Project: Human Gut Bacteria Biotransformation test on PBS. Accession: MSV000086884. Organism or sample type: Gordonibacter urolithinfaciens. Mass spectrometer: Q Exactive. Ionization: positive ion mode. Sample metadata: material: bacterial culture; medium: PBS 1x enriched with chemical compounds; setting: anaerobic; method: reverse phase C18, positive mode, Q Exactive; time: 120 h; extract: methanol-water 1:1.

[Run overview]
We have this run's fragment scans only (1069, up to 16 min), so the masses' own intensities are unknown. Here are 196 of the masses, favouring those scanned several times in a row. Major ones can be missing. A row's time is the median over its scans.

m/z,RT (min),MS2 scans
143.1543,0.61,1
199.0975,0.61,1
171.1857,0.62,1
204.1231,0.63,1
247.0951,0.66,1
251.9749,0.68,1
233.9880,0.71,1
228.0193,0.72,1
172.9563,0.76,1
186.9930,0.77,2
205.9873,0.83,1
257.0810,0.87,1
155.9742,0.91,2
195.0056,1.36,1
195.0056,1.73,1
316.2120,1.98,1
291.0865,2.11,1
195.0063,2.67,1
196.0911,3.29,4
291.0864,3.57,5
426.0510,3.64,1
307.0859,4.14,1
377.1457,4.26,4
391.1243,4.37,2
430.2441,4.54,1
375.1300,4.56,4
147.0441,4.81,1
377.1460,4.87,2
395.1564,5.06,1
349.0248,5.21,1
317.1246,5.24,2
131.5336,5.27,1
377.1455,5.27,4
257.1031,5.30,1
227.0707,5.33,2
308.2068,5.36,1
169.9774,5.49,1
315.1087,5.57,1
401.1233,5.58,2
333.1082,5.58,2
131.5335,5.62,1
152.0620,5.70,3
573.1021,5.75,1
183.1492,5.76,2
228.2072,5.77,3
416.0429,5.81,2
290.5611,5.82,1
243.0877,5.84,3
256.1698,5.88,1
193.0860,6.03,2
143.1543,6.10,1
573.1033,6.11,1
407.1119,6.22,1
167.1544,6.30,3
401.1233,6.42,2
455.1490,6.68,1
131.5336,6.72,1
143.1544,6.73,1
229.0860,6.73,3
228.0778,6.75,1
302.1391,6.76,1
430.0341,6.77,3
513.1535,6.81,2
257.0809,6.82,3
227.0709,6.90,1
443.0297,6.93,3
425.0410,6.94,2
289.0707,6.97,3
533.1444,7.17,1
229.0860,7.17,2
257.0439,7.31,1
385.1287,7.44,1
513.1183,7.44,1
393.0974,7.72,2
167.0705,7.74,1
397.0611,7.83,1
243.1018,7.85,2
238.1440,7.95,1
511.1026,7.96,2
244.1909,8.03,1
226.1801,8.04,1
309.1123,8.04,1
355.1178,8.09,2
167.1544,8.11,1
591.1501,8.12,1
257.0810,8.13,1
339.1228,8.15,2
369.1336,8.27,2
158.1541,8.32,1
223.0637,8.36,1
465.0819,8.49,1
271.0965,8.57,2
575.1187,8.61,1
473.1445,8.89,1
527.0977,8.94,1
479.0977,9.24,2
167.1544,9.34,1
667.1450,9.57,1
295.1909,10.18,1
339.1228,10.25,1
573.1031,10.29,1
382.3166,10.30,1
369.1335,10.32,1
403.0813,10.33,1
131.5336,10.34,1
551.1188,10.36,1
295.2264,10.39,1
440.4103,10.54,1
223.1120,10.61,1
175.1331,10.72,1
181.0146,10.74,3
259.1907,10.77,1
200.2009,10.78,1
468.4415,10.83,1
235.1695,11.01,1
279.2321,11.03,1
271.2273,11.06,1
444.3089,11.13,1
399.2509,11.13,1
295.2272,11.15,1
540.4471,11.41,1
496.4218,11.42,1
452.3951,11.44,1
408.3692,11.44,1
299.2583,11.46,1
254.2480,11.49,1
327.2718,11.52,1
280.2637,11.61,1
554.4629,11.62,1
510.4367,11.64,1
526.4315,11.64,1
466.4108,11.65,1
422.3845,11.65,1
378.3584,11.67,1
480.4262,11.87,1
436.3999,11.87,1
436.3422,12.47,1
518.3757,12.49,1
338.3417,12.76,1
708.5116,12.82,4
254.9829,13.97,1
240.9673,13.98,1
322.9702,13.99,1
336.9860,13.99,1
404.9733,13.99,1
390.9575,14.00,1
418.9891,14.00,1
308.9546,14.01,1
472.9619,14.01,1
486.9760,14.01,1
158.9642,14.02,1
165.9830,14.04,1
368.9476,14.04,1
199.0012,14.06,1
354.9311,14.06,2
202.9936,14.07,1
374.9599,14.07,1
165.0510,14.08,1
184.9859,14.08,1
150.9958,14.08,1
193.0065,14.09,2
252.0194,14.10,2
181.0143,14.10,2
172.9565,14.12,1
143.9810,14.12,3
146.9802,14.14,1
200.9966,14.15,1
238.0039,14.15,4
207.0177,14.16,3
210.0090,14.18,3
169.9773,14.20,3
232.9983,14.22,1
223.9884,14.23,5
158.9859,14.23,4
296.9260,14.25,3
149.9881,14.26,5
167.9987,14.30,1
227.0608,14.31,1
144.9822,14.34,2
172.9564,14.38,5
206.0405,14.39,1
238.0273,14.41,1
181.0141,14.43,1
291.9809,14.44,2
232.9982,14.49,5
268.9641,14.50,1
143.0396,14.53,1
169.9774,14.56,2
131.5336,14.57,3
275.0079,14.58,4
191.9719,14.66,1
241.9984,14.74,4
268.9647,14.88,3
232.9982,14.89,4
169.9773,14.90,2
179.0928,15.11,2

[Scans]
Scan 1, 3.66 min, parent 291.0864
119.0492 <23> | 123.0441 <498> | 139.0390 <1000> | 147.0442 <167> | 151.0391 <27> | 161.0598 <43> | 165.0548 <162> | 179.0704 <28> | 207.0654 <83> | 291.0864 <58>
epicatechin, C15H14O6, [M+H]+, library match (level 2). SMILES Oc1cc(O)c2c(c1)OC(c1ccc(O)c(O)c1)C(O)C2 Ambiguous: 3`,4,4`,5,7-Pentahydroxyflavan (Oc1cc(O)c2c(c1)OC(c1ccc(O)c(O)c1)CC2O) fits too. Belongs to Phenylpropanoids and polyketides > Flavonoids.
Peaks:
- 291.0864: C15H15O6+ (precursor)
- 207.0654: C11H11O4+ (C4H4O2 lost)
- 179.0704: C10H11O3+
- 165.0548: C9H9O3+
- 161.0598: C10H9O2+
- 151.0391: C8H7O3+
- 147.0442: C9H7O2+
- 139.0390: C7H7O3+
- 123.0441: C7H7O2+
- 119.0492: C8H7O+

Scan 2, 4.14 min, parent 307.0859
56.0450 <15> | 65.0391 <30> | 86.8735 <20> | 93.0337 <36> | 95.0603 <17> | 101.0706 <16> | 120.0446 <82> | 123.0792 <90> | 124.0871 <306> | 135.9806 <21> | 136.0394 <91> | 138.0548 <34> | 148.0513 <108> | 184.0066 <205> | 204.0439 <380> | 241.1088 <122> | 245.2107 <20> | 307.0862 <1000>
[M+H]+ of C13H14N4O3S, probably Cc1cc(C)nc(NS(=O)(=O)c2ccc(NC=O)cc2)n1. Class: Benzene and substituted derivatives.
Chance of each structure for C13H14N4O3S [M+H]+:
- Cc1cc(C)nc(NS(=O)(=O)c2ccc(NC=O)cc2)n1 (73%)
- not listed (27%)
Peaks:
- 307.0862: C13H15N4O3S+ (precursor)
- 241.1088: C13H13N4O+ (H2O2S lost)
- 204.0439: C6H10N3O3S+
- 184.0066: C7H6NO3S+ (*S(=O)(=O)c1ccc(NC=O)cc1)
- 148.0513: C7H6N3O+
- 138.0548: C7H8NO2+
- 136.0394: C7H6NO2+
- 124.0871: C6H10N3+ (*Nc1nc(C)cc(C)n1)
- 123.0792: C6H9N3+•
- 120.0446: C7H6NO+ (*c1ccc(NC=O)cc1)
- 101.0706: C4H9N2O+
- 95.0603: C5H7N2+
- 93.0337: C6H5O+
- 65.0391: C5H5+

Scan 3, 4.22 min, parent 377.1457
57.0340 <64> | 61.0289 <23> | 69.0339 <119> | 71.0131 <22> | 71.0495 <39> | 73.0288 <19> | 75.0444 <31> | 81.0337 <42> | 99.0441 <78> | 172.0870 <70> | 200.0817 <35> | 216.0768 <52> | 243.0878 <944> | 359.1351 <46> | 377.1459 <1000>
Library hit: Riboflavin; C17H20N4O6; [M+H]+; Cc1cc2nc3c(=O)[nH]c(=O)nc-3n(CC(O)C(O)C(O)CO)c2cc1C. (Organoheterocyclic compounds > Pteridines and derivatives).
Peaks:
- 377.1459: C17H21N4O6+ (precursor)
- 359.1351: C17H19N4O5+ (H2O lost)
- 243.0878: C12H11N4O2+ (*n1c2nc(=O)[nH]c(=O)c-2nc2cc(C)c(C)cc21)
- 216.0768: C11H10N3O2+
- 200.0817: C11H10N3O+
- 172.0870: C10H10N3+
- 99.0441: C5H7O2+
- 81.0337: C5H5O+
- 75.0444: C3H7O2+
- 73.0288: C3H5O2+
- 71.0495: C4H7O+
- 71.0131: C3H3O2+
- 69.0339: C4H5O+
- 61.0289: C2H5O2+
- 57.0340: C3H5O+

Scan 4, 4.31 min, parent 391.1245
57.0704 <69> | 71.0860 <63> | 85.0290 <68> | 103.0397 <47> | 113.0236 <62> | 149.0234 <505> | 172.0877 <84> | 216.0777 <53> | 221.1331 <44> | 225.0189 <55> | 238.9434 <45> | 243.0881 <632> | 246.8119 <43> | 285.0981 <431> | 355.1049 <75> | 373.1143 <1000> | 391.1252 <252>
[M+H]+ of C17H18N4O7; best candidate, uncertain: Cc1cc2nc3c(=O)[nH]c(=O)nc-3n(CC(O)C(O)C(O)C(=O)O)c2cc1C. Class: Pteridines and derivatives.
Chance of each structure for C17H18N4O7 [M+H]+:
- Cc1cc2nc3c(=O)[nH]c(=O)nc-3n(CC(O)C(O)C(O)C(=O)O)c2cc1C (61%)
- not listed (39%)
Peaks:
- 391.1252: C17H19N4O7+ (precursor)
- 373.1143: C17H17N4O6+ (H2O lost)
- 355.1049: C17H15N4O5+ (2 H2O lost)
- 243.0881: C12H11N4O2+
- 216.0777: C11H10N3O2+
- 172.0877: C10H10N3+
- 149.0234: C8H5O3+
- 113.0236: C5H5O3+
- 103.0397: C4H7O3+
- 85.0290: C4H5O2+
- 71.0860: C5H11+
- 57.0704: C4H9+

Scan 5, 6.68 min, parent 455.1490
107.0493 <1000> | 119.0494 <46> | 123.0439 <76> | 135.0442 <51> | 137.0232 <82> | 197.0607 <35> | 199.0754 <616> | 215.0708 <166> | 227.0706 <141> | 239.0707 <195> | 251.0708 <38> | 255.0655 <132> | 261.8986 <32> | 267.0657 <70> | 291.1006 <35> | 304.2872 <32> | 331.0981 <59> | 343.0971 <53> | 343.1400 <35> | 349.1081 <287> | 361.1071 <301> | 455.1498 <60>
Level 2: epsilon-viniferin | C28H22O6 | [M+H]+ | Oc1ccc(C=Cc2cc(O)cc3c2C(c2cc(O)cc(O)c2)C(c2ccc(O)cc2)O3)cc1.
Peaks:
- 455.1498: C28H23O6+ (precursor)
- 361.1071: C22H17O5+ (C6H6O lost)
- 349.1081: C21H17O5+
- 343.0971: C22H15O4+
- 267.0657: C16H11O4+
- 255.0655: C15H11O4+
- 251.0708: C16H11O3+
- 239.0707: C15H11O3+
- 227.0706: C14H11O3+
- 215.0708: C13H11O3+
- 199.0754: C13H11O2+
- 137.0232: C7H5O3+
- 123.0439: C7H7O2+
- 107.0493: C7H7O+

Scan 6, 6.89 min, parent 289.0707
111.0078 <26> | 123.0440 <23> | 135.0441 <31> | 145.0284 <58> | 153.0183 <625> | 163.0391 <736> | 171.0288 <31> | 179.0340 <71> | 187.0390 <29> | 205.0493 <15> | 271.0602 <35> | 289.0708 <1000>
Level 2: Eriodictyol | C15H12O6 | [M+H]+ | O=C1CC(c2ccc(O)c(O)c2)Oc2cc(O)cc(O)c21 The isomer O=C1c2cc(O)cc(O)c2OCC1c1ccc(O)c(O)c1 fits about as well.
Peaks:
- 289.0708: C15H13O6+ (precursor)
- 271.0602: C15H11O5+ (H2O lost)
- 205.0493: C11H9O4+ (C4H4O2 lost)
- 187.0390: C11H7O3+
- 179.0340: C9H7O4+
- 171.0288: C7H7O5+
- 163.0391: C9H7O3+
- 153.0183: C7H5O4+
- 145.0284: C9H5O2+
- 135.0441: C8H7O2+
- 123.0440: C7H7O2+
- 111.0078: C5H3O3+

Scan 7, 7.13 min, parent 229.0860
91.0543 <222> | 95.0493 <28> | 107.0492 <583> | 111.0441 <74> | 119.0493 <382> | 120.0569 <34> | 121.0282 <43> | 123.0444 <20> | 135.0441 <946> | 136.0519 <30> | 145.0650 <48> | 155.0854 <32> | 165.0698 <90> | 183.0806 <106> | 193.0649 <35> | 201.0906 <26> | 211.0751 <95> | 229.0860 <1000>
[M+H]+ of C14H12O3, probably O=C1C=C(C=Cc2ccc(O)cc2)C=C(O)C1. Class: Stilbenes.
Chance of each structure for C14H12O3 [M+H]+:
- O=C1C=C(C=Cc2ccc(O)cc2)C=C(O)C1 (75%)
- not listed (25%)
Peaks:
- 229.0860: C14H13O3+ (precursor)
- 211.0751: C14H11O2+ (H2O lost)
- 183.0806: C13H11O+ (CH2O2 lost)
- 165.0698: C13H9+ (CH2O2 + H2O lost)
- 145.0650: C10H9O+ (C4H4O2 lost)
- 135.0441: C8H7O2+ (*C=CC1=CC(=O)CC(O)=C1)
- 121.0282: C7H5O2+
- 119.0493: C8H7O+ (*C=Cc1ccc(O)cc1)
- 111.0441: C6H7O2+ (*C1=CC(=O)CC(O)=C1)
- 107.0492: C7H7O+
- 91.0543: C7H7+ benzyl/tropylium

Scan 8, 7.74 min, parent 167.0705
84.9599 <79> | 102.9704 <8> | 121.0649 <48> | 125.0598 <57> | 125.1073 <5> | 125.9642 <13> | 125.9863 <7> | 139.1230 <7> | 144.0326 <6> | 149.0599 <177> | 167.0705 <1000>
[M+H]+ of C9H10O3, probably Paeonol, COc1ccc(C(C)=O)c(O)c1. Class: Organooxygen compounds.
Chance of each structure for C9H10O3 [M+H]+:
- Paeonol, COc1ccc(C(C)=O)c(O)c1 (80%)
- 2'-Hydroxy-5'-methoxyacetophenone, COc1ccc(O)c(C(C)=O)c1 (5%)
- COc1cccc(O)c1C(C)=O (3%)
- not listed (12%)
Peaks:
- 167.0705: C9H11O3+ (precursor)
- 149.0599: C9H9O2+ (H2O lost)
- 125.0598: C7H9O2+ (C2H2O lost)
- 121.0649: C8H9O+ (CH2O2 lost)

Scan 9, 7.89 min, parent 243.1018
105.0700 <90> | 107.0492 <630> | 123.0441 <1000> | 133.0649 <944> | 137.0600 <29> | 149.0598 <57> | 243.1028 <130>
[M+H]+ of Equol (C15H14O3); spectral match. Oc1ccc(C2COc3cc(O)ccc3C2)cc1. (Isoflavonoids).
Peaks:
- 243.1028: C15H15O3+ (precursor)
- 149.0598: C9H9O2+ (*C1COc2cc(O)ccc2C1)
- 137.0600: C8H9O2+
- 133.0649: C9H9O+
- 123.0441: C7H7O2+
- 107.0492: C7H7O+ hydroxybenzyl
- 105.0700: C8H9+

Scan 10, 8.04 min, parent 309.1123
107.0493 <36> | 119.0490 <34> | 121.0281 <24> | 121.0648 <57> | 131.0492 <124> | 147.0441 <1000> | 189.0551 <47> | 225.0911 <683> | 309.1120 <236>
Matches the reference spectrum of Bisdemethoxycurcumin. Formula C19H16O4, ion [M+H]+, structure O=C(C=Cc1ccc(O)cc1)CC(=O)C=Cc1ccc(O)cc1. Could also be 5-hydroxy-1,7-bis(4-hydroxyphenyl)hepta-1,4,6-trien-3-one (O=C(C=Cc1ccc(O)cc1)C=C(O)C=Cc1ccc(O)cc1).
Peaks:
- 309.1120: C19H17O4+ (precursor)
- 225.0911: C15H13O2+ (C4H4O2 lost)
- 189.0551: C11H9O3+
- 147.0441: C9H7O2+
- 131.0492: C9H7O+
- 121.0648: C8H9O+
- 121.0281: C7H5O2+
- 119.0490: C8H7O+
- 107.0493: C7H7O+

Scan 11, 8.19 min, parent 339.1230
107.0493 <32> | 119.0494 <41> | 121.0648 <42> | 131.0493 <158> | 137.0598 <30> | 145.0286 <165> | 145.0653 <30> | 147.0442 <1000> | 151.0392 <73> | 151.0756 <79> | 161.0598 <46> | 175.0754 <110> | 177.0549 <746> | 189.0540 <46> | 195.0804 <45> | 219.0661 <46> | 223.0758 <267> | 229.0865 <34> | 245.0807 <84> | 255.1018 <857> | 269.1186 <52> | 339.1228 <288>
Putatively Demethoxycurcumin (C20H18O5, [M+H]+): COc1cc(C=CC(=O)CC(=O)C=Cc2ccc(O)cc2)ccc1O. (Phenylpropanoids and polyketides / Diarylheptanoids).
Peaks:
- 339.1228: C20H19O5+ (precursor)
- 255.1018: C16H15O3+ (C4H4O2 lost)
- 245.0807: C14H13O4+ (*C=CC(=O)CC(=O)C=Cc1ccc(O)c(OC)c1)
- 229.0865: C14H13O3+
- 223.0758: C15H11O2+
- 219.0661: C12H11O4+ (*C(=O)CC(=O)C=Cc1ccc(O)c(OC)c1)
- 189.0540: C11H9O3+
- 177.0549: C10H9O3+ feruloyl acylium
- 175.0754: C11H11O2+
- 161.0598: C10H9O2+ (*CC(=O)C=Cc1ccc(O)cc1)
- 151.0756: C9H11O2+
- 151.0392: C8H7O3+
- 147.0442: C9H7O2+ coumaroyl acylium
- 145.0653: C10H9O+
- 145.0286: C9H5O2+
- 137.0598: C8H9O2+
- 131.0493: C9H7O+
- 121.0648: C8H9O+ (*C=Cc1ccc(O)cc1)
- 107.0493: C7H7O+

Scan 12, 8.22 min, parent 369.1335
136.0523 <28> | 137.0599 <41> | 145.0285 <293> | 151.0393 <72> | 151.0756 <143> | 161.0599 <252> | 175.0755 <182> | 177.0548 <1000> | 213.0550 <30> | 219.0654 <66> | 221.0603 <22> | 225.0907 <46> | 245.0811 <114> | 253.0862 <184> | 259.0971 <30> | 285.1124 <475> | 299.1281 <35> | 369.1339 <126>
C21H20O6, seen as [M+H]+. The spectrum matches curcumin, COc1cc(C=CC(=O)CC(=O)C=Cc2ccc(O)c(OC)c2)ccc1O (MSI level 2). Ambiguous: COc1ccc(C=CC(=O)CC(=O)C=Cc2cccc(O)c2OC)cc1O fits too. Class: Phenylpropanoids and polyketides / Diarylheptanoids.
Peaks:
- 369.1339: C21H21O6+ (precursor)
- 299.1281: C18H19O4+ (C3H2O2 lost)
- 285.1124: C17H17O4+ (C4H4O2 lost)
- 259.0971: C15H15O4+
- 253.0862: C16H13O3+
- 245.0811: C14H13O4+
- 225.0907: C15H13O2+
- 221.0603: C15H9O2+
- 219.0654: C12H11O4+
- 213.0550: C13H9O3+
- 177.0548: C10H9O3+
- 175.0755: C11H11O2+
- 161.0599: C10H9O2+
- 151.0756: C9H11O2+
- 151.0393: C8H7O3+
- 145.0285: C9H5O2+
- 137.0599: C8H9O2+

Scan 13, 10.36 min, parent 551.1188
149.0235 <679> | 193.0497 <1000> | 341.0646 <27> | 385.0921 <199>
[M+H]+ of C28H22O12, probably O=C(O)c1ccc(C(=O)OCCOC(=O)c2ccc(C(=O)OCCOC(=O)c3ccc(C(=O)O)cc3)cc2)cc1.
Chance of each structure for C28H22O12 [M+H]+:
- O=C(O)c1ccc(C(=O)OCCOC(=O)c2ccc(C(=O)OCCOC(=O)c3ccc(C(=O)O)cc3)cc2)cc1 (74%)
- not listed (26%)
Peaks:
- 385.0921: C20H17O8+ (*CCOC(=O)c1ccc(C(=O)OCCOC(=O)c2ccc(C(=O)O)cc2)cc1)
- 193.0497: C10H9O4+ (*CCOC(=O)c1ccc(C(=O)O)cc1)
- 149.0235: C8H5O3+ (*C(=O)c1ccc(C(=O)O)cc1)

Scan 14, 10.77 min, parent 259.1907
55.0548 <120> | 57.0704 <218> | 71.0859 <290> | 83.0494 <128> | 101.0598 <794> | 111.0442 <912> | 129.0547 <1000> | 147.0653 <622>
Likely Mono(2-ethylhexyl) adipate, CCCCC(CC)COC(=O)CCCCC(=O)O or a close isomer (C14H26O4, [M+H]+). Class: Fatty Acyls.
Chance of each structure for C14H26O4 [M+H]+:
- Mono(2-ethylhexyl) adipate, CCCCC(CC)COC(=O)CCCCC(=O)O (40%)
- Diisobutyl adipate, CC(C)COC(=O)CCCCC(=O)OCC(C)C (4%)
- not listed (56%)
Peaks:
- 147.0653: C6H11O4+
- 129.0547: C6H9O3+
- 111.0442: C6H7O2+
- 101.0598: C5H9O2+
- 83.0494: C5H7O+
- 71.0859: C5H11+
- 57.0704: C4H9+
- 55.0548: C4H7+

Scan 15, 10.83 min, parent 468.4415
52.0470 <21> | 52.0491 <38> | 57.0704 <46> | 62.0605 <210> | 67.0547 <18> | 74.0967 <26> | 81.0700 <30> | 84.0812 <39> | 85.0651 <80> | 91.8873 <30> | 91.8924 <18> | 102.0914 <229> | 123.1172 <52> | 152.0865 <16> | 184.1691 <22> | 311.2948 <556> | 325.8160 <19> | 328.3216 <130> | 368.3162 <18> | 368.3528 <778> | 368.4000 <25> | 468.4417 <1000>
Likely CCCCCCCCCCCCCCCCCC(=O)OCCN1C(C)(C)CC(O)CC1(C)C or a close isomer (C29H57NO3, [M+H]+). Class: Fatty Acyls.
Peaks:
- 468.4417: C29H58NO3+ (precursor)
- 368.3528: C23H46NO2+
- 328.3216: C20H42NO2+
- 311.2948: C20H39O2+
- 123.1172: C9H15+
- 102.0914: C5H12NO+
- 85.0651: C5H9O+
- 84.0812: C5H10N+
- 62.0605: C2H8NO+
- 57.0704: C4H9+

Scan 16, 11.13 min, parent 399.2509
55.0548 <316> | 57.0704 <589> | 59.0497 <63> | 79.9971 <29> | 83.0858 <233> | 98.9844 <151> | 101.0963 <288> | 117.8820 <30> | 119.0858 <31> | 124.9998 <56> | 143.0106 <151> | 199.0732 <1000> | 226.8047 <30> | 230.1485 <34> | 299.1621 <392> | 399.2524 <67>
[M+H]+ of C18H39O7P: Tri(butoxyethyl)phosphate, CCCCOCCOP(=O)(OCCOCCCC)OCCOCCCC. Class: Organic phosphoric acids and derivatives.
Chance of each structure for C18H39O7P [M+H]+:
- Tri(butoxyethyl)phosphate, CCCCOCCOP(=O)(OCCOCCCC)OCCOCCCC (97%)
- not listed (3%)
Peaks:
- 399.2524: C18H40O7P+ (precursor)
- 299.1621: C12H28O6P+ (*OP(=O)(OCCOCCCC)OCCOCCCC)
- 199.0732: C6H16O5P+
- 143.0106: C2H8O5P+
- 124.9998: C2H6O4P+
- 101.0963: C6H13O+ (*CCOCCCC)
- 98.9844: H4O4P+
- 83.0858: C6H11+
- 59.0497: C3H7O+
- 57.0704: C4H9+ (*CCCC)
- 55.0548: C4H7+

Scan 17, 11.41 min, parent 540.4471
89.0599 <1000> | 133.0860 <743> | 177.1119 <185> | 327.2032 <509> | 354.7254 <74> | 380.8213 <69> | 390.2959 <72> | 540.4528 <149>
[M+NH4]+ of C28H58O8; a weak lead is CCCCCCCCCCCCCCOCCOCCOCCOCCOCCOCCOCCO or something close to it. Class: Organooxygen compounds.

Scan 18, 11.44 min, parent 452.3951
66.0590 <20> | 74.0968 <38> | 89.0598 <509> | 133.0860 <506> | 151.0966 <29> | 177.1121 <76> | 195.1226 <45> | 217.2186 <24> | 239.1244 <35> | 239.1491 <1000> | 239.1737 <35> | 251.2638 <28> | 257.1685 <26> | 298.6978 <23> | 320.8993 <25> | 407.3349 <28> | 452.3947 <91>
Likely CCCCCCCCCCCCCCOCCOCCOCCOCCOCCO or a close isomer (C24H50O6, [M+NH4]+). Class: Organooxygen compounds.
Peaks:
- 452.3947: C24H54NO6+ (precursor)
- 239.1491: C10H23O6+
- 195.1226: C8H19O5+

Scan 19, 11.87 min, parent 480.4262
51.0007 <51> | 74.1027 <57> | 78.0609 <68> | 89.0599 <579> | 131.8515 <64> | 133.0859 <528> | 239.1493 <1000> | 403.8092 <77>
[M+NH4]+ of C26H54O6; a weak lead is 2-[2-[2-[2-(2-hexadecoxyethoxy)ethoxy]ethoxy]ethoxy]ethanol, CCCCCCCCCCCCCCCCOCCOCCOCCOCCOCCO or something close to it. Class: Organooxygen compounds.
Peaks:
- 239.1493: C10H23O6+

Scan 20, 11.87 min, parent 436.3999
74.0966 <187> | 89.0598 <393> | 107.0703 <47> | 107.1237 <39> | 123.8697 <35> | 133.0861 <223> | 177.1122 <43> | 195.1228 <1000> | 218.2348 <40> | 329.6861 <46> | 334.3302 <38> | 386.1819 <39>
[M+NH4]+ of C24H50O5; a weak lead is 2-[2-[2-(2-hexadecoxyethoxy)ethoxy]ethoxy]ethanol, CCCCCCCCCCCCCCCCOCCOCCOCCOCCO or something close to it. Class: Organooxygen compounds.
Peaks:
- 195.1228: C8H19O5+
- 107.0703: C4H11O3+

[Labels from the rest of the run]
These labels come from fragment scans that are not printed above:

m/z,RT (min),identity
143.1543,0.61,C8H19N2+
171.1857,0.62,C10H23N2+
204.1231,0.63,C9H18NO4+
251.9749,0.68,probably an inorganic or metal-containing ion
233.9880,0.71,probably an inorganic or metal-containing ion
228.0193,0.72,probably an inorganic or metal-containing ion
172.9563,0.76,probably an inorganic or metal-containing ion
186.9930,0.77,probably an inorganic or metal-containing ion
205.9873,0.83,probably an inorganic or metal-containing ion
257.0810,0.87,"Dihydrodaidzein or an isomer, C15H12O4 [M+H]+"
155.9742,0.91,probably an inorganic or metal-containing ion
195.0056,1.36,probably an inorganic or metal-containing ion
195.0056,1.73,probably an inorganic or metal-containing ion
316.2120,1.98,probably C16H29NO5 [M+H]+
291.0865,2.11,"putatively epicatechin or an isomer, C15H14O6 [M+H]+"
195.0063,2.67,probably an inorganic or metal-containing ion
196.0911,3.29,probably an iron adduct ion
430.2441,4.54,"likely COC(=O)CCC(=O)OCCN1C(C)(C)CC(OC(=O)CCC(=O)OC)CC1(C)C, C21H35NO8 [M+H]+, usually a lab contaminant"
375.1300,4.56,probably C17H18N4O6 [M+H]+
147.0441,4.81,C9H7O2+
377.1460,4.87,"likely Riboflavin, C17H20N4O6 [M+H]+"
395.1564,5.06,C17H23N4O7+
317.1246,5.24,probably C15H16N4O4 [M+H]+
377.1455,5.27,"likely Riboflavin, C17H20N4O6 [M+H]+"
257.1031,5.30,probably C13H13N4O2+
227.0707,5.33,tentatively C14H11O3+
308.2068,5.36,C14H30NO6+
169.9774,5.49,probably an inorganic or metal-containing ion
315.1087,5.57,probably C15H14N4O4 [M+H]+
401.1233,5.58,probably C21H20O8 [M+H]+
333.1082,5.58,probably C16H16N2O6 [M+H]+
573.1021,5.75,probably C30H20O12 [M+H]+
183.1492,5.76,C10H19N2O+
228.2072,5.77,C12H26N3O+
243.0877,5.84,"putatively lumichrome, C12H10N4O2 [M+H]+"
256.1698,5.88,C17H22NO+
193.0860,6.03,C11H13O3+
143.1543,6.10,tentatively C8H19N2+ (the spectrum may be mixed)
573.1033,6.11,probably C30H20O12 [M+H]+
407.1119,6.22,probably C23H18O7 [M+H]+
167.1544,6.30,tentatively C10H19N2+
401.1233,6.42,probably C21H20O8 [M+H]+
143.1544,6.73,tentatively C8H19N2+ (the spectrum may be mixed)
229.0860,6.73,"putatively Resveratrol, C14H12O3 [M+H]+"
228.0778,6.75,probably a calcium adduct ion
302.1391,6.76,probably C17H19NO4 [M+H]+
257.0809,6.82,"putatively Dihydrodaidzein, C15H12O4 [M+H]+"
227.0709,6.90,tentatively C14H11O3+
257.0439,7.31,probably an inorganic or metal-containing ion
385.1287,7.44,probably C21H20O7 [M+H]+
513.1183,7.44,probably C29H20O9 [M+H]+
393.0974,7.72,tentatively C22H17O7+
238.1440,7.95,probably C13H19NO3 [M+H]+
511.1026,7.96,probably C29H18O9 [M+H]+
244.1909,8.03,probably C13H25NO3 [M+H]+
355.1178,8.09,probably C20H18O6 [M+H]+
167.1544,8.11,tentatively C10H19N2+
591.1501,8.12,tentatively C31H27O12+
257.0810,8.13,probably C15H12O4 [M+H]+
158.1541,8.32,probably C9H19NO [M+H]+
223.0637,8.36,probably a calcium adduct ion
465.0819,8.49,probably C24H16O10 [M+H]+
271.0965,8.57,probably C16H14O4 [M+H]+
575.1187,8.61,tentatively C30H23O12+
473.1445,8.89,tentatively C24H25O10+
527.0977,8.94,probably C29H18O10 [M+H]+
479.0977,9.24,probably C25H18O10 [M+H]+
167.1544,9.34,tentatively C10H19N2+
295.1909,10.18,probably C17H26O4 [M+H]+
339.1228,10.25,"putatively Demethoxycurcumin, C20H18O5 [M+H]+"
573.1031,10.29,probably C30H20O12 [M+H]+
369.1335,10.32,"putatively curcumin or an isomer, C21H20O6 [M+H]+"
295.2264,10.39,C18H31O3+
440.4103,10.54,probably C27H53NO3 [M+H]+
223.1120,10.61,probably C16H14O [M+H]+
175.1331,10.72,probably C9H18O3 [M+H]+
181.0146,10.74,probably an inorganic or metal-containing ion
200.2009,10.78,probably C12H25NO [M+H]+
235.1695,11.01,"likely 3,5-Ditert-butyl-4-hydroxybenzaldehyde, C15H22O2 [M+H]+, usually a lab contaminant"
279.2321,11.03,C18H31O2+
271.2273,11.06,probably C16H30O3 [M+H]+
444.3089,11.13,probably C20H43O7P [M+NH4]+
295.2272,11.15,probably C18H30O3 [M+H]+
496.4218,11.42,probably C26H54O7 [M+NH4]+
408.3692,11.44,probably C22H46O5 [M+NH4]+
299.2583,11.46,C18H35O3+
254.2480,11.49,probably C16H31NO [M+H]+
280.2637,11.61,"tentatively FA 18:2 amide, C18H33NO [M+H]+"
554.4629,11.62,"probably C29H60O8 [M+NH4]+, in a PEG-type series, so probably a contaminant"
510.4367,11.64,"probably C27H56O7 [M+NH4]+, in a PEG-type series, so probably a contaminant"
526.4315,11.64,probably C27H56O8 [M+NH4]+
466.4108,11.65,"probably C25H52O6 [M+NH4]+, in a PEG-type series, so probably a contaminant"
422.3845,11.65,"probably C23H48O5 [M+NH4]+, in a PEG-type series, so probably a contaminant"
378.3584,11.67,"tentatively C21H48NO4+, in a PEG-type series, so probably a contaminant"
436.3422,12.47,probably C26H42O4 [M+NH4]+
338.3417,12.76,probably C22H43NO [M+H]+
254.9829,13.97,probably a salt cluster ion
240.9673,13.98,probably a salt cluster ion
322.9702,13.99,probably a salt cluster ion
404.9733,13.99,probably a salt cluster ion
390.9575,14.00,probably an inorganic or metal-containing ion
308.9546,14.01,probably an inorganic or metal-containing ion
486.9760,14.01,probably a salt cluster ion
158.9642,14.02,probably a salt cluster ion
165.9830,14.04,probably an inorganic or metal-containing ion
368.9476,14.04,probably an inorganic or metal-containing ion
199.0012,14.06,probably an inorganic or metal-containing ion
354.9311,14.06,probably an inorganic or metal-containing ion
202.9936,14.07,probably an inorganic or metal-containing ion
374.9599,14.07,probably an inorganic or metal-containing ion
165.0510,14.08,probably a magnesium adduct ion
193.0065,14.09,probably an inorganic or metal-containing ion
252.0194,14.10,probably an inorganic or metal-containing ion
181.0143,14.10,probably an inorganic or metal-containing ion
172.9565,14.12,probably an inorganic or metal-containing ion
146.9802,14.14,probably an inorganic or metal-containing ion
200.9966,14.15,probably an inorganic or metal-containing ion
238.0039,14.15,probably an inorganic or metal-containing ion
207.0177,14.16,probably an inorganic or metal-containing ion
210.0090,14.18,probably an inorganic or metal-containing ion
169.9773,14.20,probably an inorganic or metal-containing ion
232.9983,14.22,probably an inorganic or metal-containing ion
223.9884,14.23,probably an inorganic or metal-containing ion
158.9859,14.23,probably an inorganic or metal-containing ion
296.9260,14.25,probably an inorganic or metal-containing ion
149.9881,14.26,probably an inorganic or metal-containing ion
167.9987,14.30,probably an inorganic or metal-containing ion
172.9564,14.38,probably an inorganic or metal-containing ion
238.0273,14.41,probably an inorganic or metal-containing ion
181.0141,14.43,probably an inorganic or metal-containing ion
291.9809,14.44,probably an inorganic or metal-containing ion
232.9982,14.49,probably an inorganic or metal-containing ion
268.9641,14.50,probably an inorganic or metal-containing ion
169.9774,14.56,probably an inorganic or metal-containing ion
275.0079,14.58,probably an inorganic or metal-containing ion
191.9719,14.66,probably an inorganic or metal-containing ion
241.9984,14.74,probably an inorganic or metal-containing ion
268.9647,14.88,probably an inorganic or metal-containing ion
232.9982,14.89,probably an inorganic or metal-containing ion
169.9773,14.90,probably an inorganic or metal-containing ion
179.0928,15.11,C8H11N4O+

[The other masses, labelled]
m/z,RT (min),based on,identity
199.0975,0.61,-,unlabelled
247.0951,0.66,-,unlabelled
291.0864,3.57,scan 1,"putatively epicatechin or an isomer, C15H14O6 [M+H]+"
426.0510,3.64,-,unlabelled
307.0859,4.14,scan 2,"likely Cc1cc(C)nc(NS(=O)(=O)c2ccc(NC=O)cc2)n1, C13H14N4O3S [M+H]+"
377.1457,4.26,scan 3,"putatively Riboflavin, C17H20N4O6 [M+H]+"
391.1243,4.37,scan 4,"tentatively Cc1cc2nc3c(=O)[nH]c(=O)nc-3n(CC(O)C(O)C(O)C(=O)O)c2cc1C, C17H18N4O7 [M+H]+"
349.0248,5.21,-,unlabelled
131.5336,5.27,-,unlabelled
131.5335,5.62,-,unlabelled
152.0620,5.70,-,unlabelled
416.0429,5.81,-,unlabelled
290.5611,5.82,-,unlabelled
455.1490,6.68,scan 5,"putatively epsilon-viniferin, C28H22O6 [M+H]+"
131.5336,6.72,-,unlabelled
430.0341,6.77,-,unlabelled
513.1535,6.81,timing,probably [2M+H]+ of the molecule that gives 257.0809 (putatively Dihydrodaidzein)
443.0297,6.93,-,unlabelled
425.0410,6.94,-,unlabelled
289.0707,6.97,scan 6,"putatively Eriodictyol or an isomer, C15H12O6 [M+H]+"
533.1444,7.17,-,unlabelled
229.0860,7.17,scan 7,"likely O=C1C=C(C=Cc2ccc(O)cc2)C=C(O)C1, C14H12O3 [M+H]+"
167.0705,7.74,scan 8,"likely Paeonol, C9H10O3 [M+H]+"
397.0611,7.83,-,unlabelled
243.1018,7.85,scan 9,"putatively Equol, C15H14O3 [M+H]+"
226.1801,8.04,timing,probably [M+H-H2O]+ of the molecule that gives 244.1909 (C13H25NO3)
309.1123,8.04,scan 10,"putatively Bisdemethoxycurcumin or an isomer, C19H16O4 [M+H]+"
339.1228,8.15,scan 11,"putatively Demethoxycurcumin, C20H18O5 [M+H]+"
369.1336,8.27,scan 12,"putatively curcumin or an isomer, C21H20O6 [M+H]+"
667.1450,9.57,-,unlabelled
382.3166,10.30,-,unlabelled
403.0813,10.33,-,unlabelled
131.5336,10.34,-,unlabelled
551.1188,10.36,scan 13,"likely O=C(O)c1ccc(C(=O)OCCOC(=O)c2ccc(C(=O)OCCOC(=O)c3ccc(C(=O)O)cc3)cc2)cc1, C28H22O12 [M+H]+, usually a lab contaminant"
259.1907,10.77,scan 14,"likely Mono(2-ethylhexyl) adipate or an isomer, C14H26O4 [M+H]+, usually a lab contaminant"
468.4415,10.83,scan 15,"likely CCCCCCCCCCCCCCCCCC(=O)OCCN1C(C)(C)CC(O)CC1(C)C or an isomer, C29H57NO3 [M+H]+, usually a lab contaminant"
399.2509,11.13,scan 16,"Tri(butoxyethyl)phosphate, C18H39O7P [M+H]+, usually a lab contaminant"
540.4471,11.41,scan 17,"tentatively CCCCCCCCCCCCCCOCCOCCOCCOCCOCCOCCOCCO or an isomer, C28H58O8 [M+NH4]+, usually a lab contaminant"
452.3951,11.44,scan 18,"likely CCCCCCCCCCCCCCOCCOCCOCCOCCOCCO or an isomer, C24H50O6 [M+NH4]+, usually a lab contaminant"
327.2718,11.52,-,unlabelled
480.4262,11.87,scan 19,"tentatively 2-[2-[2-[2-(2-hexadecoxyethoxy)ethoxy]ethoxy]ethoxy]ethanol or an isomer, C26H54O6 [M+NH4]+, usually a lab contaminant"
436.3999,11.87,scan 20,"tentatively 2-[2-[2-(2-hexadecoxyethoxy)ethoxy]ethoxy]ethanol or an isomer, C24H50O5 [M+NH4]+, usually a lab contaminant"
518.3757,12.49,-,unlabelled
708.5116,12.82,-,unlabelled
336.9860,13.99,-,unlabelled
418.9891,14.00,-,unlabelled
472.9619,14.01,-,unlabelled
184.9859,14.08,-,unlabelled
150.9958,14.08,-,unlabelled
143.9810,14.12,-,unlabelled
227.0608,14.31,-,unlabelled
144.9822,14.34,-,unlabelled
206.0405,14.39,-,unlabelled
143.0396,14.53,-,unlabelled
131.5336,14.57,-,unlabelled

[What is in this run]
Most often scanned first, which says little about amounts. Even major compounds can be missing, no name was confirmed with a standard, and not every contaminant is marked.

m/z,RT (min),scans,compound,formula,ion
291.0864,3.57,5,putatively epicatechin or an isomer,C15H14O6,[M+H]+
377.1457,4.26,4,putatively Riboflavin,C17H20N4O6,[M+H]+
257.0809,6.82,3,putatively Dihydrodaidzein,C15H12O4,[M+H]+
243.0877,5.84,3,putatively lumichrome,C12H10N4O2,[M+H]+
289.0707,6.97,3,putatively Eriodictyol or an isomer,C15H12O6,[M+H]+
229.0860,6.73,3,putatively Resveratrol,C14H12O3,[M+H]+
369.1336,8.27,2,putatively curcumin or an isomer,C21H20O6,[M+H]+
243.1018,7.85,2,putatively Equol,C15H14O3,[M+H]+
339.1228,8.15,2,putatively Demethoxycurcumin,C20H18O5,[M+H]+
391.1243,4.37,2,tentatively Cc1cc2nc3c(=O)[nH]c(=O)nc-3n(CC(O)C(O)C(O)C(=O)O)c2cc1C,C17H18N4O7,[M+H]+
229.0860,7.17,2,likely O=C1C=C(C=Cc2ccc(O)cc2)C=C(O)C1,C14H12O3,[M+H]+
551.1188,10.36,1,"likely O=C(O)c1ccc(C(=O)OCCOC(=O)c2ccc(C(=O)OCCOC(=O)c3ccc(C(=O)O)cc3)cc2)cc1, usually a lab contaminant",C28H22O12,[M+H]+
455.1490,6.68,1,putatively epsilon-viniferin,C28H22O6,[M+H]+
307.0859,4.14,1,likely Cc1cc(C)nc(NS(=O)(=O)c2ccc(NC=O)cc2)n1,C13H14N4O3S,[M+H]+
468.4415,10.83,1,"likely CCCCCCCCCCCCCCCCCC(=O)OCCN1C(C)(C)CC(O)CC1(C)C or an isomer, usually a lab contaminant",C29H57NO3,[M+H]+
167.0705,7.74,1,likely Paeonol,C9H10O3,[M+H]+
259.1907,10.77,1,"likely Mono(2-ethylhexyl) adipate or an isomer, usually a lab contaminant",C14H26O4,[M+H]+
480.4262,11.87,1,"tentatively 2-[2-[2-[2-(2-hexadecoxyethoxy)ethoxy]ethoxy]ethoxy]ethanol or an isomer, usually a lab contaminant",C26H54O6,[M+NH4]+
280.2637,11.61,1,tentatively FA 18:2 amide,C18H33NO,[M+H]+
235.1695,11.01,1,"likely 3,5-Ditert-butyl-4-hydroxybenzaldehyde, usually a lab contaminant",C15H22O2,[M+H]+
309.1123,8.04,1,putatively Bisdemethoxycurcumin or an isomer,C19H16O4,[M+H]+
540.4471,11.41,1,"tentatively CCCCCCCCCCCCCCOCCOCCOCCOCCOCCOCCOCCO or an isomer, usually a lab contaminant",C28H58O8,[M+NH4]+
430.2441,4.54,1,"likely COC(=O)CCC(=O)OCCN1C(C)(C)CC(OC(=O)CCC(=O)OC)CC1(C)C, usually a lab contaminant",C21H35NO8,[M+H]+
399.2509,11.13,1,"Tri(butoxyethyl)phosphate, usually a lab contaminant",C18H39O7P,[M+H]+
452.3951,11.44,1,"likely CCCCCCCCCCCCCCOCCOCCOCCOCCOCCO or an isomer, usually a lab contaminant",C24H50O6,[M+NH4]+
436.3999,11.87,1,"tentatively 2-[2-[2-(2-hexadecoxyethoxy)ethoxy]ethoxy]ethanol or an isomer, usually a lab contaminant",C24H50O5,[M+NH4]+